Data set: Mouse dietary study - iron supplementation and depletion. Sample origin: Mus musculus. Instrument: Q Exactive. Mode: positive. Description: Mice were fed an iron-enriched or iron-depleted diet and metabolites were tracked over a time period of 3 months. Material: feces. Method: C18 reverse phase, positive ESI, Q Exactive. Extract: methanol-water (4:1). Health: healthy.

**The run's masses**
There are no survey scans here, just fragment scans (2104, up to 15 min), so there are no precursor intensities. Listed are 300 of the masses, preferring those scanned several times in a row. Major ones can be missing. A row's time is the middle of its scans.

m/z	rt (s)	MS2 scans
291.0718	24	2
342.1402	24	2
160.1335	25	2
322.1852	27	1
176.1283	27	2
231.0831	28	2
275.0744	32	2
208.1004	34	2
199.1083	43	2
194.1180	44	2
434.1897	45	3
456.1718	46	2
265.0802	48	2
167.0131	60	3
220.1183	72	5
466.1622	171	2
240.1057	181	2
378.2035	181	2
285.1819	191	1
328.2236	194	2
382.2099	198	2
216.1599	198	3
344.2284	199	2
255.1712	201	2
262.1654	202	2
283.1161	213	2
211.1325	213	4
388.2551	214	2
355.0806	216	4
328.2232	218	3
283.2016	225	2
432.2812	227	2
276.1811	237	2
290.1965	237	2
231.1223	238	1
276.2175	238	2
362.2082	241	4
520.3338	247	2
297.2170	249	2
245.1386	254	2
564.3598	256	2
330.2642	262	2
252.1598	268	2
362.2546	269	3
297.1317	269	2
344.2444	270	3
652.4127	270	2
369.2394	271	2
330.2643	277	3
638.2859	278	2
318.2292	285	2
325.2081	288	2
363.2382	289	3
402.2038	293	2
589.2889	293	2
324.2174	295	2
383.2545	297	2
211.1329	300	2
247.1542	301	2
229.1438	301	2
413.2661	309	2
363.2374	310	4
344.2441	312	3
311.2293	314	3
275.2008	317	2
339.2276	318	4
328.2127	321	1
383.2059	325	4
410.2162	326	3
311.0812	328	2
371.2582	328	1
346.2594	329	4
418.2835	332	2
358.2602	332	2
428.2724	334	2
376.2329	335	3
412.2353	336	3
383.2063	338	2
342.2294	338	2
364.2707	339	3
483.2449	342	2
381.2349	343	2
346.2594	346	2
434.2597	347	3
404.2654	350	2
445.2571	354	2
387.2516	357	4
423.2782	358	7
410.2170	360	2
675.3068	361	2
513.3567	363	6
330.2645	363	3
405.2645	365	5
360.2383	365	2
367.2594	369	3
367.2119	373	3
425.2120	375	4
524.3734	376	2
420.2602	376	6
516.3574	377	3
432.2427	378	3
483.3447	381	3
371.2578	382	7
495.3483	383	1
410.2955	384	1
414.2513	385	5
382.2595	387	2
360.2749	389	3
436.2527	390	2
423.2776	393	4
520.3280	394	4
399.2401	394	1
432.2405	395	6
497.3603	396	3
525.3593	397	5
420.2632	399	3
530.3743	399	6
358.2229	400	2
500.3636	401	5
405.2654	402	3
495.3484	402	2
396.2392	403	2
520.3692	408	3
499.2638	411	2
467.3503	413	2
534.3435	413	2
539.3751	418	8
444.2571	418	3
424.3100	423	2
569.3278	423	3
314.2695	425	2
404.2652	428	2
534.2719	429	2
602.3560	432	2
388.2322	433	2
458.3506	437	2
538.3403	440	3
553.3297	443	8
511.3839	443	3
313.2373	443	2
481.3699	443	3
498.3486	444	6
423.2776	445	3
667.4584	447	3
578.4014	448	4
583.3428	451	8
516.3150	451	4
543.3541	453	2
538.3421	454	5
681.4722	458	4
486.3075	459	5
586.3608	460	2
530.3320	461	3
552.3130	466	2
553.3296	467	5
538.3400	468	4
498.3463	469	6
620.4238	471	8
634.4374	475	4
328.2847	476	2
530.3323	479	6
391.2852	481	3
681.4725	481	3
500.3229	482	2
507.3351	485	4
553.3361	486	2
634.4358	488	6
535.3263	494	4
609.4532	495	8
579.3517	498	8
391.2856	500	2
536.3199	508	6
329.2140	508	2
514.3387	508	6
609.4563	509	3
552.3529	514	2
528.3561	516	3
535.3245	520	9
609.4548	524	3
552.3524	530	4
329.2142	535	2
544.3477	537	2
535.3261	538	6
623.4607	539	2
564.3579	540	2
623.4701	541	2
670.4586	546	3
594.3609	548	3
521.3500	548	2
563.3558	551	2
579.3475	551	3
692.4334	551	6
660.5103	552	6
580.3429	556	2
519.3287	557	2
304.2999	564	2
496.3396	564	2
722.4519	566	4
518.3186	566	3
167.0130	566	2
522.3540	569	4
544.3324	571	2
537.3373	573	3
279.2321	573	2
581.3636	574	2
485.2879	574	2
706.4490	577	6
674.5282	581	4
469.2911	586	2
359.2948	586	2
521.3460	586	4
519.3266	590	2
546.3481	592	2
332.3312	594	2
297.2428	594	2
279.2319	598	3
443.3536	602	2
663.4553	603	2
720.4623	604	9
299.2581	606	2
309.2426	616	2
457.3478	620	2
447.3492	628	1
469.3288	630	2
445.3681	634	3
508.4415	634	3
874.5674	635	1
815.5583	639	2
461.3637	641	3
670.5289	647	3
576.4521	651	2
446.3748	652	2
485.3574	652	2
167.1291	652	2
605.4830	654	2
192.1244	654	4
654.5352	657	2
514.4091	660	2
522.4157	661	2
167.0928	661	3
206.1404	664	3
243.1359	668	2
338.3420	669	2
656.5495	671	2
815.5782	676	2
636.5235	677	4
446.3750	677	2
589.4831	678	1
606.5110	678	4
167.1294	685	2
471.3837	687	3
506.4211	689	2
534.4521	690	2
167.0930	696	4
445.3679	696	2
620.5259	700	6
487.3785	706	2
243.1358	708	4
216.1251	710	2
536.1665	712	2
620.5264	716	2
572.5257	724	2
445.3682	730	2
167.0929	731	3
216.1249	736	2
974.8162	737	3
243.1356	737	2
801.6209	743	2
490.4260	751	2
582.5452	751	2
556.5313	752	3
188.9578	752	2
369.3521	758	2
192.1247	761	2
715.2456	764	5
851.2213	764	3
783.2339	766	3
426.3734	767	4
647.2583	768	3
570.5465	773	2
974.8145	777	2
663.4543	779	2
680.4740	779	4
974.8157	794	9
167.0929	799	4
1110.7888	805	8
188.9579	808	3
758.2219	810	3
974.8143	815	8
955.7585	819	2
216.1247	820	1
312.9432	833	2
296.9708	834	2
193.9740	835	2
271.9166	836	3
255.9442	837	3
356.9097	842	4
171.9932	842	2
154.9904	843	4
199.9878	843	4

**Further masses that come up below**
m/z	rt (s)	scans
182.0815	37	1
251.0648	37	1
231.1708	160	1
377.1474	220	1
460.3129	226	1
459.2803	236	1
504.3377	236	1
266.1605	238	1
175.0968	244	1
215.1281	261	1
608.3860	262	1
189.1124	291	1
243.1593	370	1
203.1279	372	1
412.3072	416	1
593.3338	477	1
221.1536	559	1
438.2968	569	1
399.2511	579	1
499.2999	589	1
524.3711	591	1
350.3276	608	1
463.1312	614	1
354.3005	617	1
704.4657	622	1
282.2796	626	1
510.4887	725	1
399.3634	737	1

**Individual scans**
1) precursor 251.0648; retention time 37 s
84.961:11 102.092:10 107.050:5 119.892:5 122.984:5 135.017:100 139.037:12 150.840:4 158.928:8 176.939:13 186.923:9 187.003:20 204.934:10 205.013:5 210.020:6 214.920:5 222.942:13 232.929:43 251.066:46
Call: Tentatively deoxyuridine, O=c1ccn(C2CC(O)C(CO)O2)c(=O)[nH]1 (C9H12N2O5, [M+Na]+). Estimated probability 0.51. Class: Pyrimidine nucleosides.
Annotated peaks: 251.066 C9H12N2NaO5+ (precursor) | 139.037 C5H8NaO3+ | 135.017 C4H4N2NaO2+ | 107.050 C7H7O+
Chance of each structure for C9H12N2O5 [M+Na]+: deoxyuridine, O=c1ccn(C2CC(O)C(CO)O2)c(=O)[nH]1: 0.51 | other: 0.49

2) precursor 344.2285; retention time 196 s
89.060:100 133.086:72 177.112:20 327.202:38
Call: [M+NH4]+ of C14H30O8: heptaethylene glycol, OCCOCCOCCOCCOCCOCCOCCO. Estimated probability 0.96. Class: Organooxygen compounds.
Annotated peaks: 327.202 C14H31O8+ loss of NH3 | 177.112 C8H17O4+ from *CCOCCOCCOCCO | 133.086 C6H13O3+ from *CCOCCOCCO | 89.060 C4H9O2+ from *CCOCCO
Chance of each structure for C14H30O8 [M+NH4]+: heptaethylene glycol, OCCOCCOCCOCCOCCOCCOCCO: 0.96 | other: 0.04

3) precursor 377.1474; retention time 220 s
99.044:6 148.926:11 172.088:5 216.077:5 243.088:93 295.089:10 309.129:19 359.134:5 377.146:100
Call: Tentative: Riboflavin (C17H20N4O6, [M+H]+), Cc1cc2nc3c(=O)[nH]c(=O)nc-3n(CC(O)C(O)C(O)CO)c2cc1C, or a close isomer. Belongs to Organoheterocyclic compounds > Pteridines and derivatives.
Annotated peaks: 377.146 C17H21N4O6+ (precursor) | 216.077 C11H10N3O2+ | 172.088 C10H10N3+ | 99.044 C5H7O2+

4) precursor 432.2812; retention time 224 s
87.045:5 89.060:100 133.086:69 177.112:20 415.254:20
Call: [M+NH4]+ of C18H38O10, probably Nonaethylene glycol, OCCOCCOCCOCCOCCOCCOCCOCCOCCO. Estimated probability 0.88. Class: Organooxygen compounds.
Annotated peaks: 415.254 C18H39O10+ loss of NH3 | 177.112 C8H17O4+ from *CCOCCOCCOCCO | 133.086 C6H13O3+ from *CCOCCOCCO | 89.060 C4H9O2+ from *CCOCCO | 87.045 C4H7O2+
Chance of each structure for C18H38O10 [M+NH4]+: Nonaethylene glycol, OCCOCCOCCOCCOCCOCCOCCOCCOCCO: 0.88 | other: 0.12

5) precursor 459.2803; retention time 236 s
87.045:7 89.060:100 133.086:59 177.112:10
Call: [M+H]+ of C20H42O11: decaethylene glycol, OCCOCCOCCOCCOCCOCCOCCOCCOCCOCCO. Estimated probability 0.91. Class: Organooxygen compounds.
Annotated peaks: 177.112 C8H17O4+ from *CCOCCOCCOCCO | 133.086 C6H13O3+ from *CCOCCOCCO | 89.060 C4H9O2+ from *CCOCCO | 87.045 C4H7O2+
Chance of each structure for C20H42O11 [M+H]+: decaethylene glycol, OCCOCCOCCOCCOCCOCCOCCOCCOCCOCCO: 0.91 | other: 0.09

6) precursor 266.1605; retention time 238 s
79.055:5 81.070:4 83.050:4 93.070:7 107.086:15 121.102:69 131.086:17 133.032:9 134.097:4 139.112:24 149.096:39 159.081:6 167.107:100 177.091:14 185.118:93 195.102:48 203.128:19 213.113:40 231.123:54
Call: [M+NH4]+ of C11H20O6; a weak lead is 2,3-dihydroxyundecanedioic acid, O=C(O)CCCCCCCC(O)C(O)C(=O)O or something close to it. Estimated probability 0.51.
Annotated peaks: 231.123 C11H19O5+ loss of H2O + NH3 | 213.113 C11H17O4+ loss of 2 H2O + NH3 | 203.128 C10H19O4+ loss of CH5NO2 | 195.102 C11H15O3+ | 185.118 C10H17O3+ | 177.091 C11H13O2+ | 167.107 C10H15O2+ | 149.096 C10H13O+ | 139.112 C9H15O+ | 131.086 C10H11+ | 121.102 C9H13+ | 107.086 C8H11+ | 93.070 C7H9+ | 83.050 C5H7O+ | 81.070 C6H9+ | 79.055 C6H7+
Chance of each structure for C11H20O6 [M+NH4]+: 2,3-dihydroxyundecanedioic acid, O=C(O)CCCCCCCC(O)C(O)C(=O)O: 0.24 | other: 0.76

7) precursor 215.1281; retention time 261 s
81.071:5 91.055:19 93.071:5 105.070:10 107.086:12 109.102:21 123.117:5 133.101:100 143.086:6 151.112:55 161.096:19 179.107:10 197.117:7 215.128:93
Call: Formula C11H18O4, ion [M+H]+. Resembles 2-Undecenedioic acid (O=C(O)C=CCCCCCCCC(=O)O) but not peak for peak; possibly an isomer. In shorthand, FA 11:2;O2. Compound class: Fatty Acyls.
Annotated peaks: 215.128 C11H19O4+ (precursor) | 151.112 C10H15O+ loss of CH2O2 + H2O | 133.101 C10H13+ | 123.117 C9H15+ loss of C2H4O4 | 109.102 C8H13+ | 107.086 C8H11+ | 105.070 C8H9+ | 93.071 C7H9+ | 91.055 C7H7+ | 81.071 C6H9+

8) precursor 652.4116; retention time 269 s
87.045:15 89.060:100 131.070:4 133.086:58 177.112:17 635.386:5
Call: Formula C28H58O15, ion [M+NH4]+. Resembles HO-PEG14-OH (OCCOCCOCCOCCOCCOCCOCCOCCOCCOCCOCCOCCOCCOCCO) but not peak for peak; possibly an isomer.
Annotated peaks: 635.386 C28H59O15+ loss of NH3 | 177.112 C8H17O4+ | 133.086 C6H13O3+ | 131.070 C6H11O3+ | 89.060 C4H9O2+ | 87.045 C4H7O2+

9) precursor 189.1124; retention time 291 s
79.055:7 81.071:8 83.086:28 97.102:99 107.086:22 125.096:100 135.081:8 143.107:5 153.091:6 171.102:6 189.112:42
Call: Neutral formula C9H16O4 ([M+H]+); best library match Azelaic acid, SMILES O=C(O)CCCCCCCC(=O)O. Shorthand FA 9:1;O2. (Lipids and lipid-like molecules > Fatty Acyls).
Annotated peaks: 189.112 C9H17O4+ (precursor) | 171.102 C9H15O3+ loss of H2O | 153.091 C9H13O2+ loss of 2 H2O | 143.107 C8H15O2+ loss of CH2O2 | 135.081 C9H11O+ loss of 3 H2O | 125.096 C8H13O+ loss of CH2O2 + H2O | 107.086 C8H11+ | 97.102 C7H13+ loss of C2H4O4 | 83.086 C6H11+ | 81.071 C6H9+ | 79.055 C6H7+

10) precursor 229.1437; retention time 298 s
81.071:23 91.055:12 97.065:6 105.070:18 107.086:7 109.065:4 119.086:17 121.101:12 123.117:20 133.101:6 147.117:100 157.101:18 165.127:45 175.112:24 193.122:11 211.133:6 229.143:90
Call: [M+H]+ of C12H20O4. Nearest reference: FA 12:2;O2; the fit is partial. Compound class: fatty acid.
Annotated peaks: 229.143 C12H21O4+ (precursor) | 193.122 C12H17O2+ loss of 2 H2O | 175.112 C12H15O+ loss of 3 H2O | 165.127 C11H17O+ loss of CH2O2 + H2O | 157.101 C12H13+ | 147.117 C11H15+ | 133.101 C10H13+ | 123.117 C9H15+ | 121.101 C9H13+ | 119.086 C9H11+ | 109.065 C7H9O+ | 107.086 C8H11+ | 105.070 C8H9+ | 97.065 C6H9O+ | 91.055 C7H7+ | 81.071 C6H9+

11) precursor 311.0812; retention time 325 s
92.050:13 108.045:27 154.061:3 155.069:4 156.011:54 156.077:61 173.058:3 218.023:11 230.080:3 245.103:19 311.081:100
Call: C12H14N4O4S, seen as [M+H]+. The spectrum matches Sulfadimethoxine, COc1cc(NS(=O)(=O)c2ccc(N)cc2)nc(OC)n1 (MSI level 2). (Benzene and substituted derivatives).
Annotated peaks: 311.081 C12H15N4O4S+ (precursor) | 245.103 C12H13N4O2+ loss of H2O2S | 218.023 C6H8N3O4S+ from *S(=O)(=O)Nc1cc(OC)nc(OC)n1 | 156.077 C6H10N3O2+ from *Nc1cc(OC)nc(OC)n1 | 156.011 C6H6NO2S+ from *S(=O)(=O)c1ccc(N)cc1 | 154.061 C6H8N3O2+ from *Nc1cc(OC)nc(OC)n1 | 108.045 C6H6NO+ | 92.050 C6H6N+ from *c1ccc(N)cc1

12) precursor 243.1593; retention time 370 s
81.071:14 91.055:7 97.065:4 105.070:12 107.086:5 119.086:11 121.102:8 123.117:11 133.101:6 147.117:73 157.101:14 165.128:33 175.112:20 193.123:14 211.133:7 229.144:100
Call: Tentatively the lipid FA 12:2;O2 methyl ester (C13H22O4, [M+H]+). Estimated probability 0.55.
Annotated peaks: 229.144 C12H21O4+ loss of CH2 | 211.133 C12H19O3+ loss of CH4O | 193.123 C12H17O2+ | 175.112 C12H15O+ | 165.128 C11H17O+ loss of C2H6O3 | 157.101 C12H13+ | 147.117 C11H15+ | 133.101 C10H13+ | 123.117 C9H15+ | 121.102 C9H13+ | 119.086 C9H11+ | 107.086 C8H11+ | 105.070 C8H9+ | 97.065 C6H9O+ | 91.055 C7H7+ | 81.071 C6H9+

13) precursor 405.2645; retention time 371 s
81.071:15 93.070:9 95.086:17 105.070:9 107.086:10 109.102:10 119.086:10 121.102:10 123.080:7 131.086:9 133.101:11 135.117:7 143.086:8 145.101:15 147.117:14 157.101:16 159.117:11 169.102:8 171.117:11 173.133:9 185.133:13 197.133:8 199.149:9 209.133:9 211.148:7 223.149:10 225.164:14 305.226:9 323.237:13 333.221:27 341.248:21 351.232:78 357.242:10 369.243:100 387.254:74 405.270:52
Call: Tentative: 3a-7,12-diketo-cholanic-acid (C24H36O5, [M+H]+), CC(CCC(=O)O)C1CCC2C3C(=O)CC4CC(O)CCC4(C)C3CC(=O)C12C, or a close isomer. Compound class: Steroids and steroid derivatives.
Annotated peaks: 405.270 C24H37O5+ (precursor) | 387.254 C24H35O4+ loss of H2O | 369.243 C24H33O3+ loss of 2 H2O | 351.232 C24H31O2+ loss of 3 H2O | 341.248 C23H33O2+ loss of CH2O2 + H2O | 333.221 C24H29O+ | 323.237 C23H31O+ | 211.148 C16H19+ | 209.133 C16H17+ | 199.149 C15H19+ | 197.133 C15H17+ | 185.133 C14H17+ | 171.117 C13H15+ | 169.102 C13H13+ | 159.117 C12H15+ | 157.101 C12H13+ | 147.117 C11H15+ | 145.101 C11H13+ | 143.086 C11H11+ | 133.101 C10H13+ | 131.086 C10H11+ | 121.102 C9H13+ | 119.086 C9H11+ | 109.102 C8H13+ | 107.086 C8H11+ | 105.070 C8H9+ | 95.086 C7H11+ | 93.070 C7H9+

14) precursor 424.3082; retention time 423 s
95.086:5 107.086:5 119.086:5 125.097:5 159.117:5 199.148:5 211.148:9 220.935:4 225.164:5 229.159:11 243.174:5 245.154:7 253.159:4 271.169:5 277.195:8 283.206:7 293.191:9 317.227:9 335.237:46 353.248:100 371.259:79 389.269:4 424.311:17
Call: Tentatively 3-alpha-7-beta-12-keto, CC(CCC(=O)O)C1CCC2C3C(O)CC4CC(O)CCC4(C)C3CC(=O)C12C (C24H38O5, [M+NH4]+). Estimated probability 0.51. Class: Steroids and steroid derivatives.
Annotated peaks: 424.311 C24H42NO5+ (precursor) | 389.269 C24H37O4+ loss of H2O + NH3 | 371.259 C24H35O3+ loss of 2 H2O + NH3 | 353.248 C24H33O2+ | 335.237 C24H31O+ | 293.191 C21H25O+ | 229.159 C16H21O+ | 225.164 C17H21+ | 199.148 C15H19+ | 159.117 C12H15+ | 125.097 C8H13O+ | 119.086 C9H11+ | 107.086 C8H11+ | 95.086 C7H11+
Chance of each structure for C24H38O5 [M+NH4]+: 3-alpha-7-beta-12-keto, CC(CCC(=O)O)C1CCC2C3C(O)CC4CC(O)CCC4(C)C3CC(=O)C12C: 0.51 | CC(CCC(=O)O)C1CCC2C3CC(O)C4CC(O)CCC4(C)C3CC(=O)C12C: 0.04 | other: 0.45

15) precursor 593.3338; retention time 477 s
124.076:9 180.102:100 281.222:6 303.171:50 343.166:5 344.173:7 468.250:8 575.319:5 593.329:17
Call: Tentatively Urobilinogen, CCC1=C(C)C(Cc2[nH]c(Cc3[nH]c(CC4NC(=O)C(C)=C4CC)c(C)c3CCC(=O)O)c(CCC(=O)O)c2C)NC1=O (C33H44N4O6, [M+H]+). Estimated probability 0.70. Class: Tetrapyrroles and derivatives.
Annotated peaks: 593.329 C33H45N4O6+ (precursor) | 468.250 C26H34N3O5+ | 343.166 C19H23N2O4+ | 303.171 C17H23N2O3+ | 180.102 C10H14NO2+ | 124.076 C7H10NO+
Chance of each structure for C33H44N4O6 [M+H]+: Urobilinogen, CCC1=C(C)C(Cc2[nH]c(Cc3[nH]c(CC4NC(=O)C(C)=C4CC)c(C)c3CCC(=O)O)c(CCC(=O)O)c2C)NC1=O: 0.70 | CCC1=C(C)C(Cc2[nH]c(Cc3[nH]c(CC4NC(=O)C(CC)=C4C)c(C)c3CCC(=O)O)c(CCC(=O)O)c2C)NC1=O: 0.06 | other: 0.24

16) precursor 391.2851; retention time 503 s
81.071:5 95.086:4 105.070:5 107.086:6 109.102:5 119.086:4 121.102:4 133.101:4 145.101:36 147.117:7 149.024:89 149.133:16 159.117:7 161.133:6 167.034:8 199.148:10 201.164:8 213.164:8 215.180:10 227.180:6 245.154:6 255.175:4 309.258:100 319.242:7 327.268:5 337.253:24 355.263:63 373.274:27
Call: Level 2: 12-Ketolithocholic acid | C24H38O4 | [M+H]+ | CC(CCC(=O)O)C1CCC2C3CCC4CC(O)CCC4(C)C3CC(=O)C12C. Class: Lipids and lipid-like molecules / Steroids and steroid derivatives.
Annotated peaks: 373.274 C24H37O3+ loss of H2O | 355.263 C24H35O2+ loss of 2 H2O | 337.253 C24H33O+ loss of 3 H2O | 327.268 C23H35O+ loss of CH2O2 + H2O | 319.242 C24H31+ | 309.258 C23H33+ | 245.154 C16H21O2+ | 227.180 C17H23+ | 215.180 C16H23+ | 213.164 C16H21+ | 201.164 C15H21+ | 199.148 C15H19+ | 167.034 C8H7O4+ | 161.133 C12H17+ | 159.117 C12H15+ | 149.133 C11H17+ | 149.024 C8H5O3+ | 147.117 C11H15+ | 145.101 C11H13+ | 133.101 C10H13+ | 121.102 C9H13+ | 119.086 C9H11+ | 109.102 C8H13+ | 107.086 C8H11+ | 105.070 C8H9+ | 95.086 C7H11+ | 81.071 C6H9+

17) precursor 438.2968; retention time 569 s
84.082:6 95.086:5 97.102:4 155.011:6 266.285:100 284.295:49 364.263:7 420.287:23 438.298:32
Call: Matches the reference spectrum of LPE O-16:1: C21H44NO6P, ion [M+H]+. Compound class: ether lysophosphatidylethanolamine.
Annotated peaks: 438.298 C21H45NO6P+ (precursor) | 420.287 C21H43NO5P+ loss of H2O | 284.295 C18H38NO+ | 266.285 C18H36N+ | 155.011 C3H8O5P+ | 97.102 C7H13+ | 95.086 C7H11+ | 84.082 C5H10N+

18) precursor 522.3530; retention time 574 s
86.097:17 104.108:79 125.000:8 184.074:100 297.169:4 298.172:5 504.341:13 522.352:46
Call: lysophosphatidylcholine; LPC 18:1; C26H52NO7P; [M+H]+.
Annotated peaks: 522.352 C26H53NO7P+ (precursor) | 184.074 C5H15NO4P+ | 125.000 C2H6O4P+ | 104.108 C5H14NO+ | 86.097 C5H12N+

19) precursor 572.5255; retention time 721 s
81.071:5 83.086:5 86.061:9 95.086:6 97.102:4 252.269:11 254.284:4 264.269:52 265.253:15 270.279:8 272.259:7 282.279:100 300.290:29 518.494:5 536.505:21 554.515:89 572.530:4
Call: Tentatively the lipid Cer 34:0;O4 (C34H69NO5, [M+H]+). Estimated probability 0.57.
Annotated peaks: 572.530 C34H70NO5+ (precursor) | 554.515 C34H68NO4+ loss of H2O | 536.505 C34H66NO3+ loss of 2 H2O | 518.494 C34H64NO2+ loss of 3 H2O | 300.290 C18H38NO2+ | 282.279 C18H36NO+ | 272.259 C16H34NO2+ | 270.279 C17H36NO+ | 265.253 C18H33O+ | 264.269 C18H34N+ | 254.284 C17H36N+ | 252.269 C17H34N+ | 97.102 C7H13+ | 95.086 C7H11+ | 86.061 C4H8NO+ | 83.086 C6H11+ | 81.071 C6H9+

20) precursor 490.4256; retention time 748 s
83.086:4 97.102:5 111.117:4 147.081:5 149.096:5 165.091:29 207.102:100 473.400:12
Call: [M+NH4]+ of alpha-TOCHOPHERYL ACETATE (C31H52O3); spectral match. c1(C)c(C)c(OC(C)=O)c(C)c2c1OC(C)(CCCC(C)CCCC(C)CCCC(C)C)CC2 Chain isomers are possible. Belongs to Prenol lipids.
Annotated peaks: 207.102 C12H15O3+ | 165.091 C10H13O2+ | 149.096 C10H13O+ | 147.081 C10H11O+ | 111.117 C8H15+ | 97.102 C7H13+ | 83.086 C6H11+

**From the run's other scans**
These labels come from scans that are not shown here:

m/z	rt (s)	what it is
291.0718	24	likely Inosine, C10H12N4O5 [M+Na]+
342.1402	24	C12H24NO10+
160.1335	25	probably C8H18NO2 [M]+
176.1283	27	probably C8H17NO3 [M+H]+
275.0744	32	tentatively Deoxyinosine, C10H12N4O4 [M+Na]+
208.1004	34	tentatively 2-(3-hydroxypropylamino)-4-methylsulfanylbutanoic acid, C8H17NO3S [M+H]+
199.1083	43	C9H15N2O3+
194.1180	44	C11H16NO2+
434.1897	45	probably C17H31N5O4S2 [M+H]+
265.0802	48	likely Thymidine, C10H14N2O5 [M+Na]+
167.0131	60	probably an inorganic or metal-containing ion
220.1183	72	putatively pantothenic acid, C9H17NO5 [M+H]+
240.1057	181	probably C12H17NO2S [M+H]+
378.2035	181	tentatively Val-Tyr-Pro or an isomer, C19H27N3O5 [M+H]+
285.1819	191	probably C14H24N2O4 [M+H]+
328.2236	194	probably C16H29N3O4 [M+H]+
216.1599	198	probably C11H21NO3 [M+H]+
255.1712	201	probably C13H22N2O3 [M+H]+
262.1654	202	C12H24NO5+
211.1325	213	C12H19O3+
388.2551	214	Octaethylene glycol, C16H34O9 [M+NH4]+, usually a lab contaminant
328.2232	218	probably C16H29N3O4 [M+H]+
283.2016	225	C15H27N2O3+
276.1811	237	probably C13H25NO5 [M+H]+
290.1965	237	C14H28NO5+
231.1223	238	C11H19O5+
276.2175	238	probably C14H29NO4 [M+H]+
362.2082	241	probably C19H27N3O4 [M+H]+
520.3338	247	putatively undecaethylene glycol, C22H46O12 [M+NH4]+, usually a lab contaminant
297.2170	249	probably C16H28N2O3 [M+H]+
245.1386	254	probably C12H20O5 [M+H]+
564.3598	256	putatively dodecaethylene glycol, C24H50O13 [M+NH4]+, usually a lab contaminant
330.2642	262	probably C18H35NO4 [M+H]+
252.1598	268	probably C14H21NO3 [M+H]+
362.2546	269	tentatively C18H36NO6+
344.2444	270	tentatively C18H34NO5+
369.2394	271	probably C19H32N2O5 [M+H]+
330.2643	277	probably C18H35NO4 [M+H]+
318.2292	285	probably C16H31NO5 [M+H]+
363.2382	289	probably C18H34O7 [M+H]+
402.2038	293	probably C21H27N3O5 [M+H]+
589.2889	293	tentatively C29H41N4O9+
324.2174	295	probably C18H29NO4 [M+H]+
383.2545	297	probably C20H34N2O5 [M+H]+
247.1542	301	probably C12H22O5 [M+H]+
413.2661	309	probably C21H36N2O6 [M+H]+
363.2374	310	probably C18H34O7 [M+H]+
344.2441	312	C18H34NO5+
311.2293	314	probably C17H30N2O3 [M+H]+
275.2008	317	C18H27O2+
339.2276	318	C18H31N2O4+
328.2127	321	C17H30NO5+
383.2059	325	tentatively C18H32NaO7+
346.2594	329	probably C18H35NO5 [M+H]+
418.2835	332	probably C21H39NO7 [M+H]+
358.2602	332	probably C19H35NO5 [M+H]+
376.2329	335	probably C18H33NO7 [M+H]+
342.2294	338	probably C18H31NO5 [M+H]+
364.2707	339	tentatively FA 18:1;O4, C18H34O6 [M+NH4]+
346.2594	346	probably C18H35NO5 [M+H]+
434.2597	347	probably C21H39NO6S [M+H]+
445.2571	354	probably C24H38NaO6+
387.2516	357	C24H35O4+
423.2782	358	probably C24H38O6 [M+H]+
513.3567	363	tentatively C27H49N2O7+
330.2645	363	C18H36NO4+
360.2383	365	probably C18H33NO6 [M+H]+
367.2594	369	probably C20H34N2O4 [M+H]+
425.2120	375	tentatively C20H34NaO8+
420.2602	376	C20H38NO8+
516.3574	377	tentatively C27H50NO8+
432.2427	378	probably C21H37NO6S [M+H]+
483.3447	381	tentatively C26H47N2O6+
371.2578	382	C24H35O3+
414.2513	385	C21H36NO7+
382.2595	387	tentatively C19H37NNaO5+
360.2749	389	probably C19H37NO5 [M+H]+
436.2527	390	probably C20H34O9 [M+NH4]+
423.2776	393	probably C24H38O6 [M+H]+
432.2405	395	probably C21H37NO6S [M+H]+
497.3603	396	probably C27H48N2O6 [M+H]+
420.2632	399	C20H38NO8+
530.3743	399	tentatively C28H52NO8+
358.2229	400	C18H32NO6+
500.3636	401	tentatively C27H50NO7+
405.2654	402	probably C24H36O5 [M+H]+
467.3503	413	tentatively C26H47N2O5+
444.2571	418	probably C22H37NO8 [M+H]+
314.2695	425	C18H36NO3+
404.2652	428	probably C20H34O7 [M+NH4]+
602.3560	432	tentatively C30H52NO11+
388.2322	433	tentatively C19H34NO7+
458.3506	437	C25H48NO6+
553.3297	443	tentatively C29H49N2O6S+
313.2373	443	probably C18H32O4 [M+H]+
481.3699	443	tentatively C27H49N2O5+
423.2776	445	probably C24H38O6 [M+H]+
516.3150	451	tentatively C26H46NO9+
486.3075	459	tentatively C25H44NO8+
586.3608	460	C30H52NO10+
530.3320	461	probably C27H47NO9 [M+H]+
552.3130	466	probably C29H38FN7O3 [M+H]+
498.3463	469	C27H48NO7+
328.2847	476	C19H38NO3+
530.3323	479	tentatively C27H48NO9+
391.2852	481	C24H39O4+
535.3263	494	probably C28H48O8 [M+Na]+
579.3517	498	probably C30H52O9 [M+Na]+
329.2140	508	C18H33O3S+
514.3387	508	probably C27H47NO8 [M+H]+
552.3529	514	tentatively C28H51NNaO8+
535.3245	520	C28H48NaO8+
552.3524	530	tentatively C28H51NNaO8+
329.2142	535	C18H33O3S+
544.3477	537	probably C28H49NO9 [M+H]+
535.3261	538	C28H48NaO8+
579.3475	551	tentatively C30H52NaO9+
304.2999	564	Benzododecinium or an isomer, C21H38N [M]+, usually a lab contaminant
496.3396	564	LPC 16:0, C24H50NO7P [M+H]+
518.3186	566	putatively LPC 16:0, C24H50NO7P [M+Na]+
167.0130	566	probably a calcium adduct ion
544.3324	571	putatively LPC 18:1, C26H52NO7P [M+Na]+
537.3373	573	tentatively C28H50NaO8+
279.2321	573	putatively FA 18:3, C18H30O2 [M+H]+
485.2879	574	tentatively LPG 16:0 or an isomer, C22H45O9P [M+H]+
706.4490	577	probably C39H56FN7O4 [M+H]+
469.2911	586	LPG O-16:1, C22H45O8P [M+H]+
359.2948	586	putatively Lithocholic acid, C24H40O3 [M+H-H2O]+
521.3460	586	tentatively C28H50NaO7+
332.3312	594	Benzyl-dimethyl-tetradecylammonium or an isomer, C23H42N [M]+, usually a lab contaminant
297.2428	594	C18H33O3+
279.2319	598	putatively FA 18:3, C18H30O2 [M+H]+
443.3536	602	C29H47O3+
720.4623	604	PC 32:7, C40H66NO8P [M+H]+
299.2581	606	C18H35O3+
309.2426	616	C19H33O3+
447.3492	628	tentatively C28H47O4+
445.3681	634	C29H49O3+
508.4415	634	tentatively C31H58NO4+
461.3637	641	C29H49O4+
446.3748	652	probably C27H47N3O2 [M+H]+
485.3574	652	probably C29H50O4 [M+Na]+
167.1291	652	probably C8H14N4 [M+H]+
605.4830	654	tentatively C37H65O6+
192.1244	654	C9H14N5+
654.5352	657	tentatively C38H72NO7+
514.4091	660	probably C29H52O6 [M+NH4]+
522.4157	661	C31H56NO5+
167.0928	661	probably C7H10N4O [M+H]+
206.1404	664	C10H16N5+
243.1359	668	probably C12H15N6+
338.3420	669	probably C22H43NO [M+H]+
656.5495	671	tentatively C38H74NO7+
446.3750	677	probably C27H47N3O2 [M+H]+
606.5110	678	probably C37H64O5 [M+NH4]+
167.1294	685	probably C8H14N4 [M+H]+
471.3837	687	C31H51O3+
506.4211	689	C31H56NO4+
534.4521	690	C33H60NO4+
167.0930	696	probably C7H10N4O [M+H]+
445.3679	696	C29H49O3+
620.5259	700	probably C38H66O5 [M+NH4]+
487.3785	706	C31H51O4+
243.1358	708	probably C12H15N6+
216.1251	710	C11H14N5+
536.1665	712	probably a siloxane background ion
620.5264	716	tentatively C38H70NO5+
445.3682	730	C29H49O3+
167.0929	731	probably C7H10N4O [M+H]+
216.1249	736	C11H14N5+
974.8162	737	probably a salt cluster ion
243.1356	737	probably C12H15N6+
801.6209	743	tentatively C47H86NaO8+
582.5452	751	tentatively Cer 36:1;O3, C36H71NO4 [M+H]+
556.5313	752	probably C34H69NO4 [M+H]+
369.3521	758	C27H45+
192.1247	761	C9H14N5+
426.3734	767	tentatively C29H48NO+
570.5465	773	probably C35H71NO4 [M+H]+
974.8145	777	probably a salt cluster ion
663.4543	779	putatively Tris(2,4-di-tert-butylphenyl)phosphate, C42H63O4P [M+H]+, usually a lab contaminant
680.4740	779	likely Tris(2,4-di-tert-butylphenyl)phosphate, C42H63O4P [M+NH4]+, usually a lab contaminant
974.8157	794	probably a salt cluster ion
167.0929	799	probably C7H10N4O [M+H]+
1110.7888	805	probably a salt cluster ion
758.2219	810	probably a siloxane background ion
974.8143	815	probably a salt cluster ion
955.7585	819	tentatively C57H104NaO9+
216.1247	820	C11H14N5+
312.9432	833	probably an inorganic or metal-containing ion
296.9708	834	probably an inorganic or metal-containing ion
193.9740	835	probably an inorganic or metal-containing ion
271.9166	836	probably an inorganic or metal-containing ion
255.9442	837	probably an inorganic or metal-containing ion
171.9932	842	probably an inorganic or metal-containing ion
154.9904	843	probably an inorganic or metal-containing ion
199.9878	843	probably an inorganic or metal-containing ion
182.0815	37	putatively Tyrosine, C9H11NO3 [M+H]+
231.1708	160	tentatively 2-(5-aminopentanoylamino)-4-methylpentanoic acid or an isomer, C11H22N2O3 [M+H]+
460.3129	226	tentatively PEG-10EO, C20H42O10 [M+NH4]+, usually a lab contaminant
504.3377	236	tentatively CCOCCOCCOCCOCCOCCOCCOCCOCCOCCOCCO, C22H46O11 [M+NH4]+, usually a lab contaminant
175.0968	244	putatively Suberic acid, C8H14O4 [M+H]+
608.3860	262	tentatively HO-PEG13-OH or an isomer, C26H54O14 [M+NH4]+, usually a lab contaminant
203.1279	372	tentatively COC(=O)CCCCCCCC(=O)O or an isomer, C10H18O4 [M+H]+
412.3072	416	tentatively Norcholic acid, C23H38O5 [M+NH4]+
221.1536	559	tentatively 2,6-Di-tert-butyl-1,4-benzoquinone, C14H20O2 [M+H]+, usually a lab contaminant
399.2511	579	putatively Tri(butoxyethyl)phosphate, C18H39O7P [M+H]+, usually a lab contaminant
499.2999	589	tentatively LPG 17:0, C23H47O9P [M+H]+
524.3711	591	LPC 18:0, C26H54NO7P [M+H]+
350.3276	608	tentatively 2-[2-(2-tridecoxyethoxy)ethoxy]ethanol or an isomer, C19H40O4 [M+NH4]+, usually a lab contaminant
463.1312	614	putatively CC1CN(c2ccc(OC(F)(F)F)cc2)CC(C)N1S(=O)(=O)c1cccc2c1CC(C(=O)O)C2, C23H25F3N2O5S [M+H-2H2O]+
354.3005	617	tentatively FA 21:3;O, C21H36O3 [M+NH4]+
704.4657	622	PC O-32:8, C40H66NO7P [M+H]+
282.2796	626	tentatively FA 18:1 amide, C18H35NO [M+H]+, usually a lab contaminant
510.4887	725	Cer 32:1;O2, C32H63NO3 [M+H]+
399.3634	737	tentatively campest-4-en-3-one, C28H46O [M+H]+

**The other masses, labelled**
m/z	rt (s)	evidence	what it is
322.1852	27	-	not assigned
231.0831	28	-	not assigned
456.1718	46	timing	probably [M+Na]+ of the molecule that gives 434.1897 (C17H31N5O4S2)
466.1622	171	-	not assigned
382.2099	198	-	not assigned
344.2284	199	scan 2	heptaethylene glycol, C14H30O8 [M+NH4]+, usually a lab contaminant
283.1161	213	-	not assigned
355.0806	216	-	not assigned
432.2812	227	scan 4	likely Nonaethylene glycol, C18H38O10 [M+NH4]+, usually a lab contaminant
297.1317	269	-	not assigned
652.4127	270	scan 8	tentatively HO-PEG14-OH or an isomer, C28H58O15 [M+NH4]+, usually a lab contaminant
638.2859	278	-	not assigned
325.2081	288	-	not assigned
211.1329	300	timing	probably [M+H-H2O]+ of the molecule that gives 229.1438 (tentatively FA 12:2;O2 or an isomer)
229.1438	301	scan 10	tentatively FA 12:2;O2 or an isomer, C12H20O4 [M+H]+
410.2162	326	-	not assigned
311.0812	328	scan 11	putatively Sulfadimethoxine, C12H14N4O4S [M+H]+, often an added standard
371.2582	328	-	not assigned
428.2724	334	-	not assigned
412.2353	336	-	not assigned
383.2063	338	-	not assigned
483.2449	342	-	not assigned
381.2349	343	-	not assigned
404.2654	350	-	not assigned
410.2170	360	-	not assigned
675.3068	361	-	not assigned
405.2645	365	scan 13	tentatively 3a-7,12-diketo-cholanic-acid or an isomer, C24H36O5 [M+H]+
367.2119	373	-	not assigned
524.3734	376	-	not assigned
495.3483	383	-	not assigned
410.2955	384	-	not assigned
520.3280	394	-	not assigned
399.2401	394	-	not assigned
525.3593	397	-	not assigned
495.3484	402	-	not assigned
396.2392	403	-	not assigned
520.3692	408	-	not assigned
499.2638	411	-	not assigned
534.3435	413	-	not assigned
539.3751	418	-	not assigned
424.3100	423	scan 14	tentatively 3-alpha-7-beta-12-keto, C24H38O5 [M+NH4]+
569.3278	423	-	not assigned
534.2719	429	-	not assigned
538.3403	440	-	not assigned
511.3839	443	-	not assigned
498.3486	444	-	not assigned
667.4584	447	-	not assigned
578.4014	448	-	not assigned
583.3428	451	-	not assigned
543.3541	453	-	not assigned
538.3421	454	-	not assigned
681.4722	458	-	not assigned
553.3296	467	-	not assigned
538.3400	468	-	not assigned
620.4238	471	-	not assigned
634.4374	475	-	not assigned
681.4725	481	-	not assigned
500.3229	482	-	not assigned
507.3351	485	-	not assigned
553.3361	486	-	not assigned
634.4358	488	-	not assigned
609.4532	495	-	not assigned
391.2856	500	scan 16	putatively 12-Ketolithocholic acid, C24H38O4 [M+H]+
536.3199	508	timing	probably [M+Na]+ of the molecule that gives 514.3387 (C27H47NO8)
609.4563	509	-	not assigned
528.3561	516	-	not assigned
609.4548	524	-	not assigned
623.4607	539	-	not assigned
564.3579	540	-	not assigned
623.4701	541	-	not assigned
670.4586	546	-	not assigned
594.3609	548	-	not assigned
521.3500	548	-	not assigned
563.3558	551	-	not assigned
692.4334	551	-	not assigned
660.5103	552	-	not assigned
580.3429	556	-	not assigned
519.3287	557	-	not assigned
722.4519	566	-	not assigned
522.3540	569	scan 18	LPC 18:1, C26H52NO7P [M+H]+
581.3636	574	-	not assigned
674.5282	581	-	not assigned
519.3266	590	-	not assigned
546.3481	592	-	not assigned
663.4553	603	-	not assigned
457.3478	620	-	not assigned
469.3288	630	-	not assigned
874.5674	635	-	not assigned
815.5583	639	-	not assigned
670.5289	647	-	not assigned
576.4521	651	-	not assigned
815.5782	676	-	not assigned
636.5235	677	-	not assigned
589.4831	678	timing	probably [M+H]+ of the molecule that gives 606.5110 (C37H64O5)
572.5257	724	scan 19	tentatively Cer 34:0;O4, C34H69NO5 [M+H]+
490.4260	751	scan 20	putatively alpha-TOCHOPHERYL ACETATE or an isomer, C31H52O3 [M+NH4]+
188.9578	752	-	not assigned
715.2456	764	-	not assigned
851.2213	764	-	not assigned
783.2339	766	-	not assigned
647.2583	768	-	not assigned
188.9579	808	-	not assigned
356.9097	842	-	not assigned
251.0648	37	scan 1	tentatively deoxyuridine, C9H12N2O5 [M+Na]+
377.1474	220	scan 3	tentatively Riboflavin or an isomer, C17H20N4O6 [M+H]+
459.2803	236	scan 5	decaethylene glycol, C20H42O11 [M+H]+, usually a lab contaminant
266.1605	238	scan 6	tentatively 2,3-dihydroxyundecanedioic acid or an isomer, C11H20O6 [M+NH4]+
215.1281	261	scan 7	tentatively 2-Undecenedioic acid or an isomer, C11H18O4 [M+H]+
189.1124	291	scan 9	putatively Azelaic acid, C9H16O4 [M+H]+
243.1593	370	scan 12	tentatively FA 12:2;O2 methyl ester, C13H22O4 [M+H]+
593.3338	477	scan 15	tentatively Urobilinogen, C33H44N4O6 [M+H]+
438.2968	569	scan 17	putatively LPE O-16:1, C21H44NO6P [M+H]+

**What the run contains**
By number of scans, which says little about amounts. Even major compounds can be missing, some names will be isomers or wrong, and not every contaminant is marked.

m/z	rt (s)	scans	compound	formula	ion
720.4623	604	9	PC 32:7	C40H66NO8P	[M+H]+
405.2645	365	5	tentatively 3a-7,12-diketo-cholanic-acid or an isomer	C24H36O5	[M+H]+
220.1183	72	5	putatively pantothenic acid	C9H17NO5	[M+H]+
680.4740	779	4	likely Tris(2,4-di-tert-butylphenyl)phosphate, usually a lab contaminant	C42H63O4P	[M+NH4]+
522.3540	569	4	LPC 18:1	C26H52NO7P	[M+H]+
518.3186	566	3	putatively LPC 16:0	C24H50NO7P	[M+Na]+
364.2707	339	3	tentatively FA 18:1;O4	C18H34O6	[M+NH4]+
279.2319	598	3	putatively FA 18:3	C18H30O2	[M+H]+
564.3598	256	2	putatively dodecaethylene glycol, usually a lab contaminant	C24H50O13	[M+NH4]+
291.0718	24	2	likely Inosine	C10H12N4O5	[M+Na]+
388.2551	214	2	Octaethylene glycol, usually a lab contaminant	C16H34O9	[M+NH4]+
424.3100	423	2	tentatively 3-alpha-7-beta-12-keto	C24H38O5	[M+NH4]+
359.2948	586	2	putatively Lithocholic acid	C24H40O3	[M+H-H2O]+
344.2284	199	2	heptaethylene glycol, usually a lab contaminant	C14H30O8	[M+NH4]+
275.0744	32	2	tentatively Deoxyinosine	C10H12N4O4	[M+Na]+
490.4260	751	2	putatively alpha-TOCHOPHERYL ACETATE or an isomer	C31H52O3	[M+NH4]+
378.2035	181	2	tentatively Val-Tyr-Pro or an isomer	C19H27N3O5	[M+H]+
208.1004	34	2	tentatively 2-(3-hydroxypropylamino)-4-methylsulfanylbutanoic acid	C8H17NO3S	[M+H]+
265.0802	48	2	likely Thymidine	C10H14N2O5	[M+Na]+
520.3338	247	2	putatively undecaethylene glycol, usually a lab contaminant	C22H46O12	[M+NH4]+
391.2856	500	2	putatively 12-Ketolithocholic acid	C24H38O4	[M+H]+
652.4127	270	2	tentatively HO-PEG14-OH or an isomer, usually a lab contaminant	C28H58O15	[M+NH4]+
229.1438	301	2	tentatively FA 12:2;O2 or an isomer	C12H20O4	[M+H]+
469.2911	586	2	LPG O-16:1	C22H45O8P	[M+H]+
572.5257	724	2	tentatively Cer 34:0;O4	C34H69NO5	[M+H]+
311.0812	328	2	putatively Sulfadimethoxine, often an added standard	C12H14N4O4S	[M+H]+
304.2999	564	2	Benzododecinium or an isomer, usually a lab contaminant	C21H38N	[M]+
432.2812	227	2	likely Nonaethylene glycol, usually a lab contaminant	C18H38O10	[M+NH4]+
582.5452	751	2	tentatively Cer 36:1;O3	C36H71NO4	[M+H]+
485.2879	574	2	tentatively LPG 16:0 or an isomer	C22H45O9P	[M+H]+
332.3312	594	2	Benzyl-dimethyl-tetradecylammonium or an isomer, usually a lab contaminant	C23H42N	[M]+
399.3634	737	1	tentatively campest-4-en-3-one	C28H46O	[M+H]+
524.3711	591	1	LPC 18:0	C26H54NO7P	[M+H]+
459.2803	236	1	decaethylene glycol, usually a lab contaminant	C20H42O11	[M+H]+
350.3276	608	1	tentatively 2-[2-(2-tridecoxyethoxy)ethoxy]ethanol or an isomer, usually a lab contaminant	C19H40O4	[M+NH4]+
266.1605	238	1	tentatively 2,3-dihydroxyundecanedioic acid or an isomer	C11H20O6	[M+NH4]+
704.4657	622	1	PC O-32:8	C40H66NO7P	[M+H]+
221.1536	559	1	tentatively 2,6-Di-tert-butyl-1,4-benzoquinone, usually a lab contaminant	C14H20O2	[M+H]+
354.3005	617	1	tentatively FA 21:3;O	C21H36O3	[M+NH4]+
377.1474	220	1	tentatively Riboflavin or an isomer	C17H20N4O6	[M+H]+
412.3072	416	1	tentatively Norcholic acid	C23H38O5	[M+NH4]+
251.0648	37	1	tentatively deoxyuridine	C9H12N2O5	[M+Na]+
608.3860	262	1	tentatively HO-PEG13-OH or an isomer, usually a lab contaminant	C26H54O14	[M+NH4]+
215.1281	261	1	tentatively 2-Undecenedioic acid or an isomer	C11H18O4	[M+H]+
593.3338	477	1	tentatively Urobilinogen	C33H44N4O6	[M+H]+
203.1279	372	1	tentatively COC(=O)CCCCCCCC(=O)O or an isomer	C10H18O4	[M+H]+
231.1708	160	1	tentatively 2-(5-aminopentanoylamino)-4-methylpentanoic acid or an isomer	C11H22N2O3	[M+H]+
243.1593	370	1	tentatively FA 12:2;O2 methyl ester	C13H22O4	[M+H]+
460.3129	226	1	tentatively PEG-10EO, usually a lab contaminant	C20H42O10	[M+NH4]+
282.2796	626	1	tentatively FA 18:1 amide, usually a lab contaminant	C18H35NO	[M+H]+
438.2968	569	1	putatively LPE O-16:1	C21H44NO6P	[M+H]+
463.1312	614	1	putatively CC1CN(c2ccc(OC(F)(F)F)cc2)CC(C)N1S(=O)(=O)c1cccc2c1CC(C(=O)O)C2	C23H25F3N2O5S	[M+H-2H2O]+
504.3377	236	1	tentatively CCOCCOCCOCCOCCOCCOCCOCCOCCOCCOCCO, usually a lab contaminant	C22H46O11	[M+NH4]+
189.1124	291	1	putatively Azelaic acid	C9H16O4	[M+H]+
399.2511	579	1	putatively Tri(butoxyethyl)phosphate, usually a lab contaminant	C18H39O7P	[M+H]+
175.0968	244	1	putatively Suberic acid	C8H14O4	[M+H]+
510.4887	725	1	Cer 32:1;O2	C32H63NO3	[M+H]+
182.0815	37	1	putatively Tyrosine	C9H11NO3	[M+H]+
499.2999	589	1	tentatively LPG 17:0	C23H47O9P	[M+H]+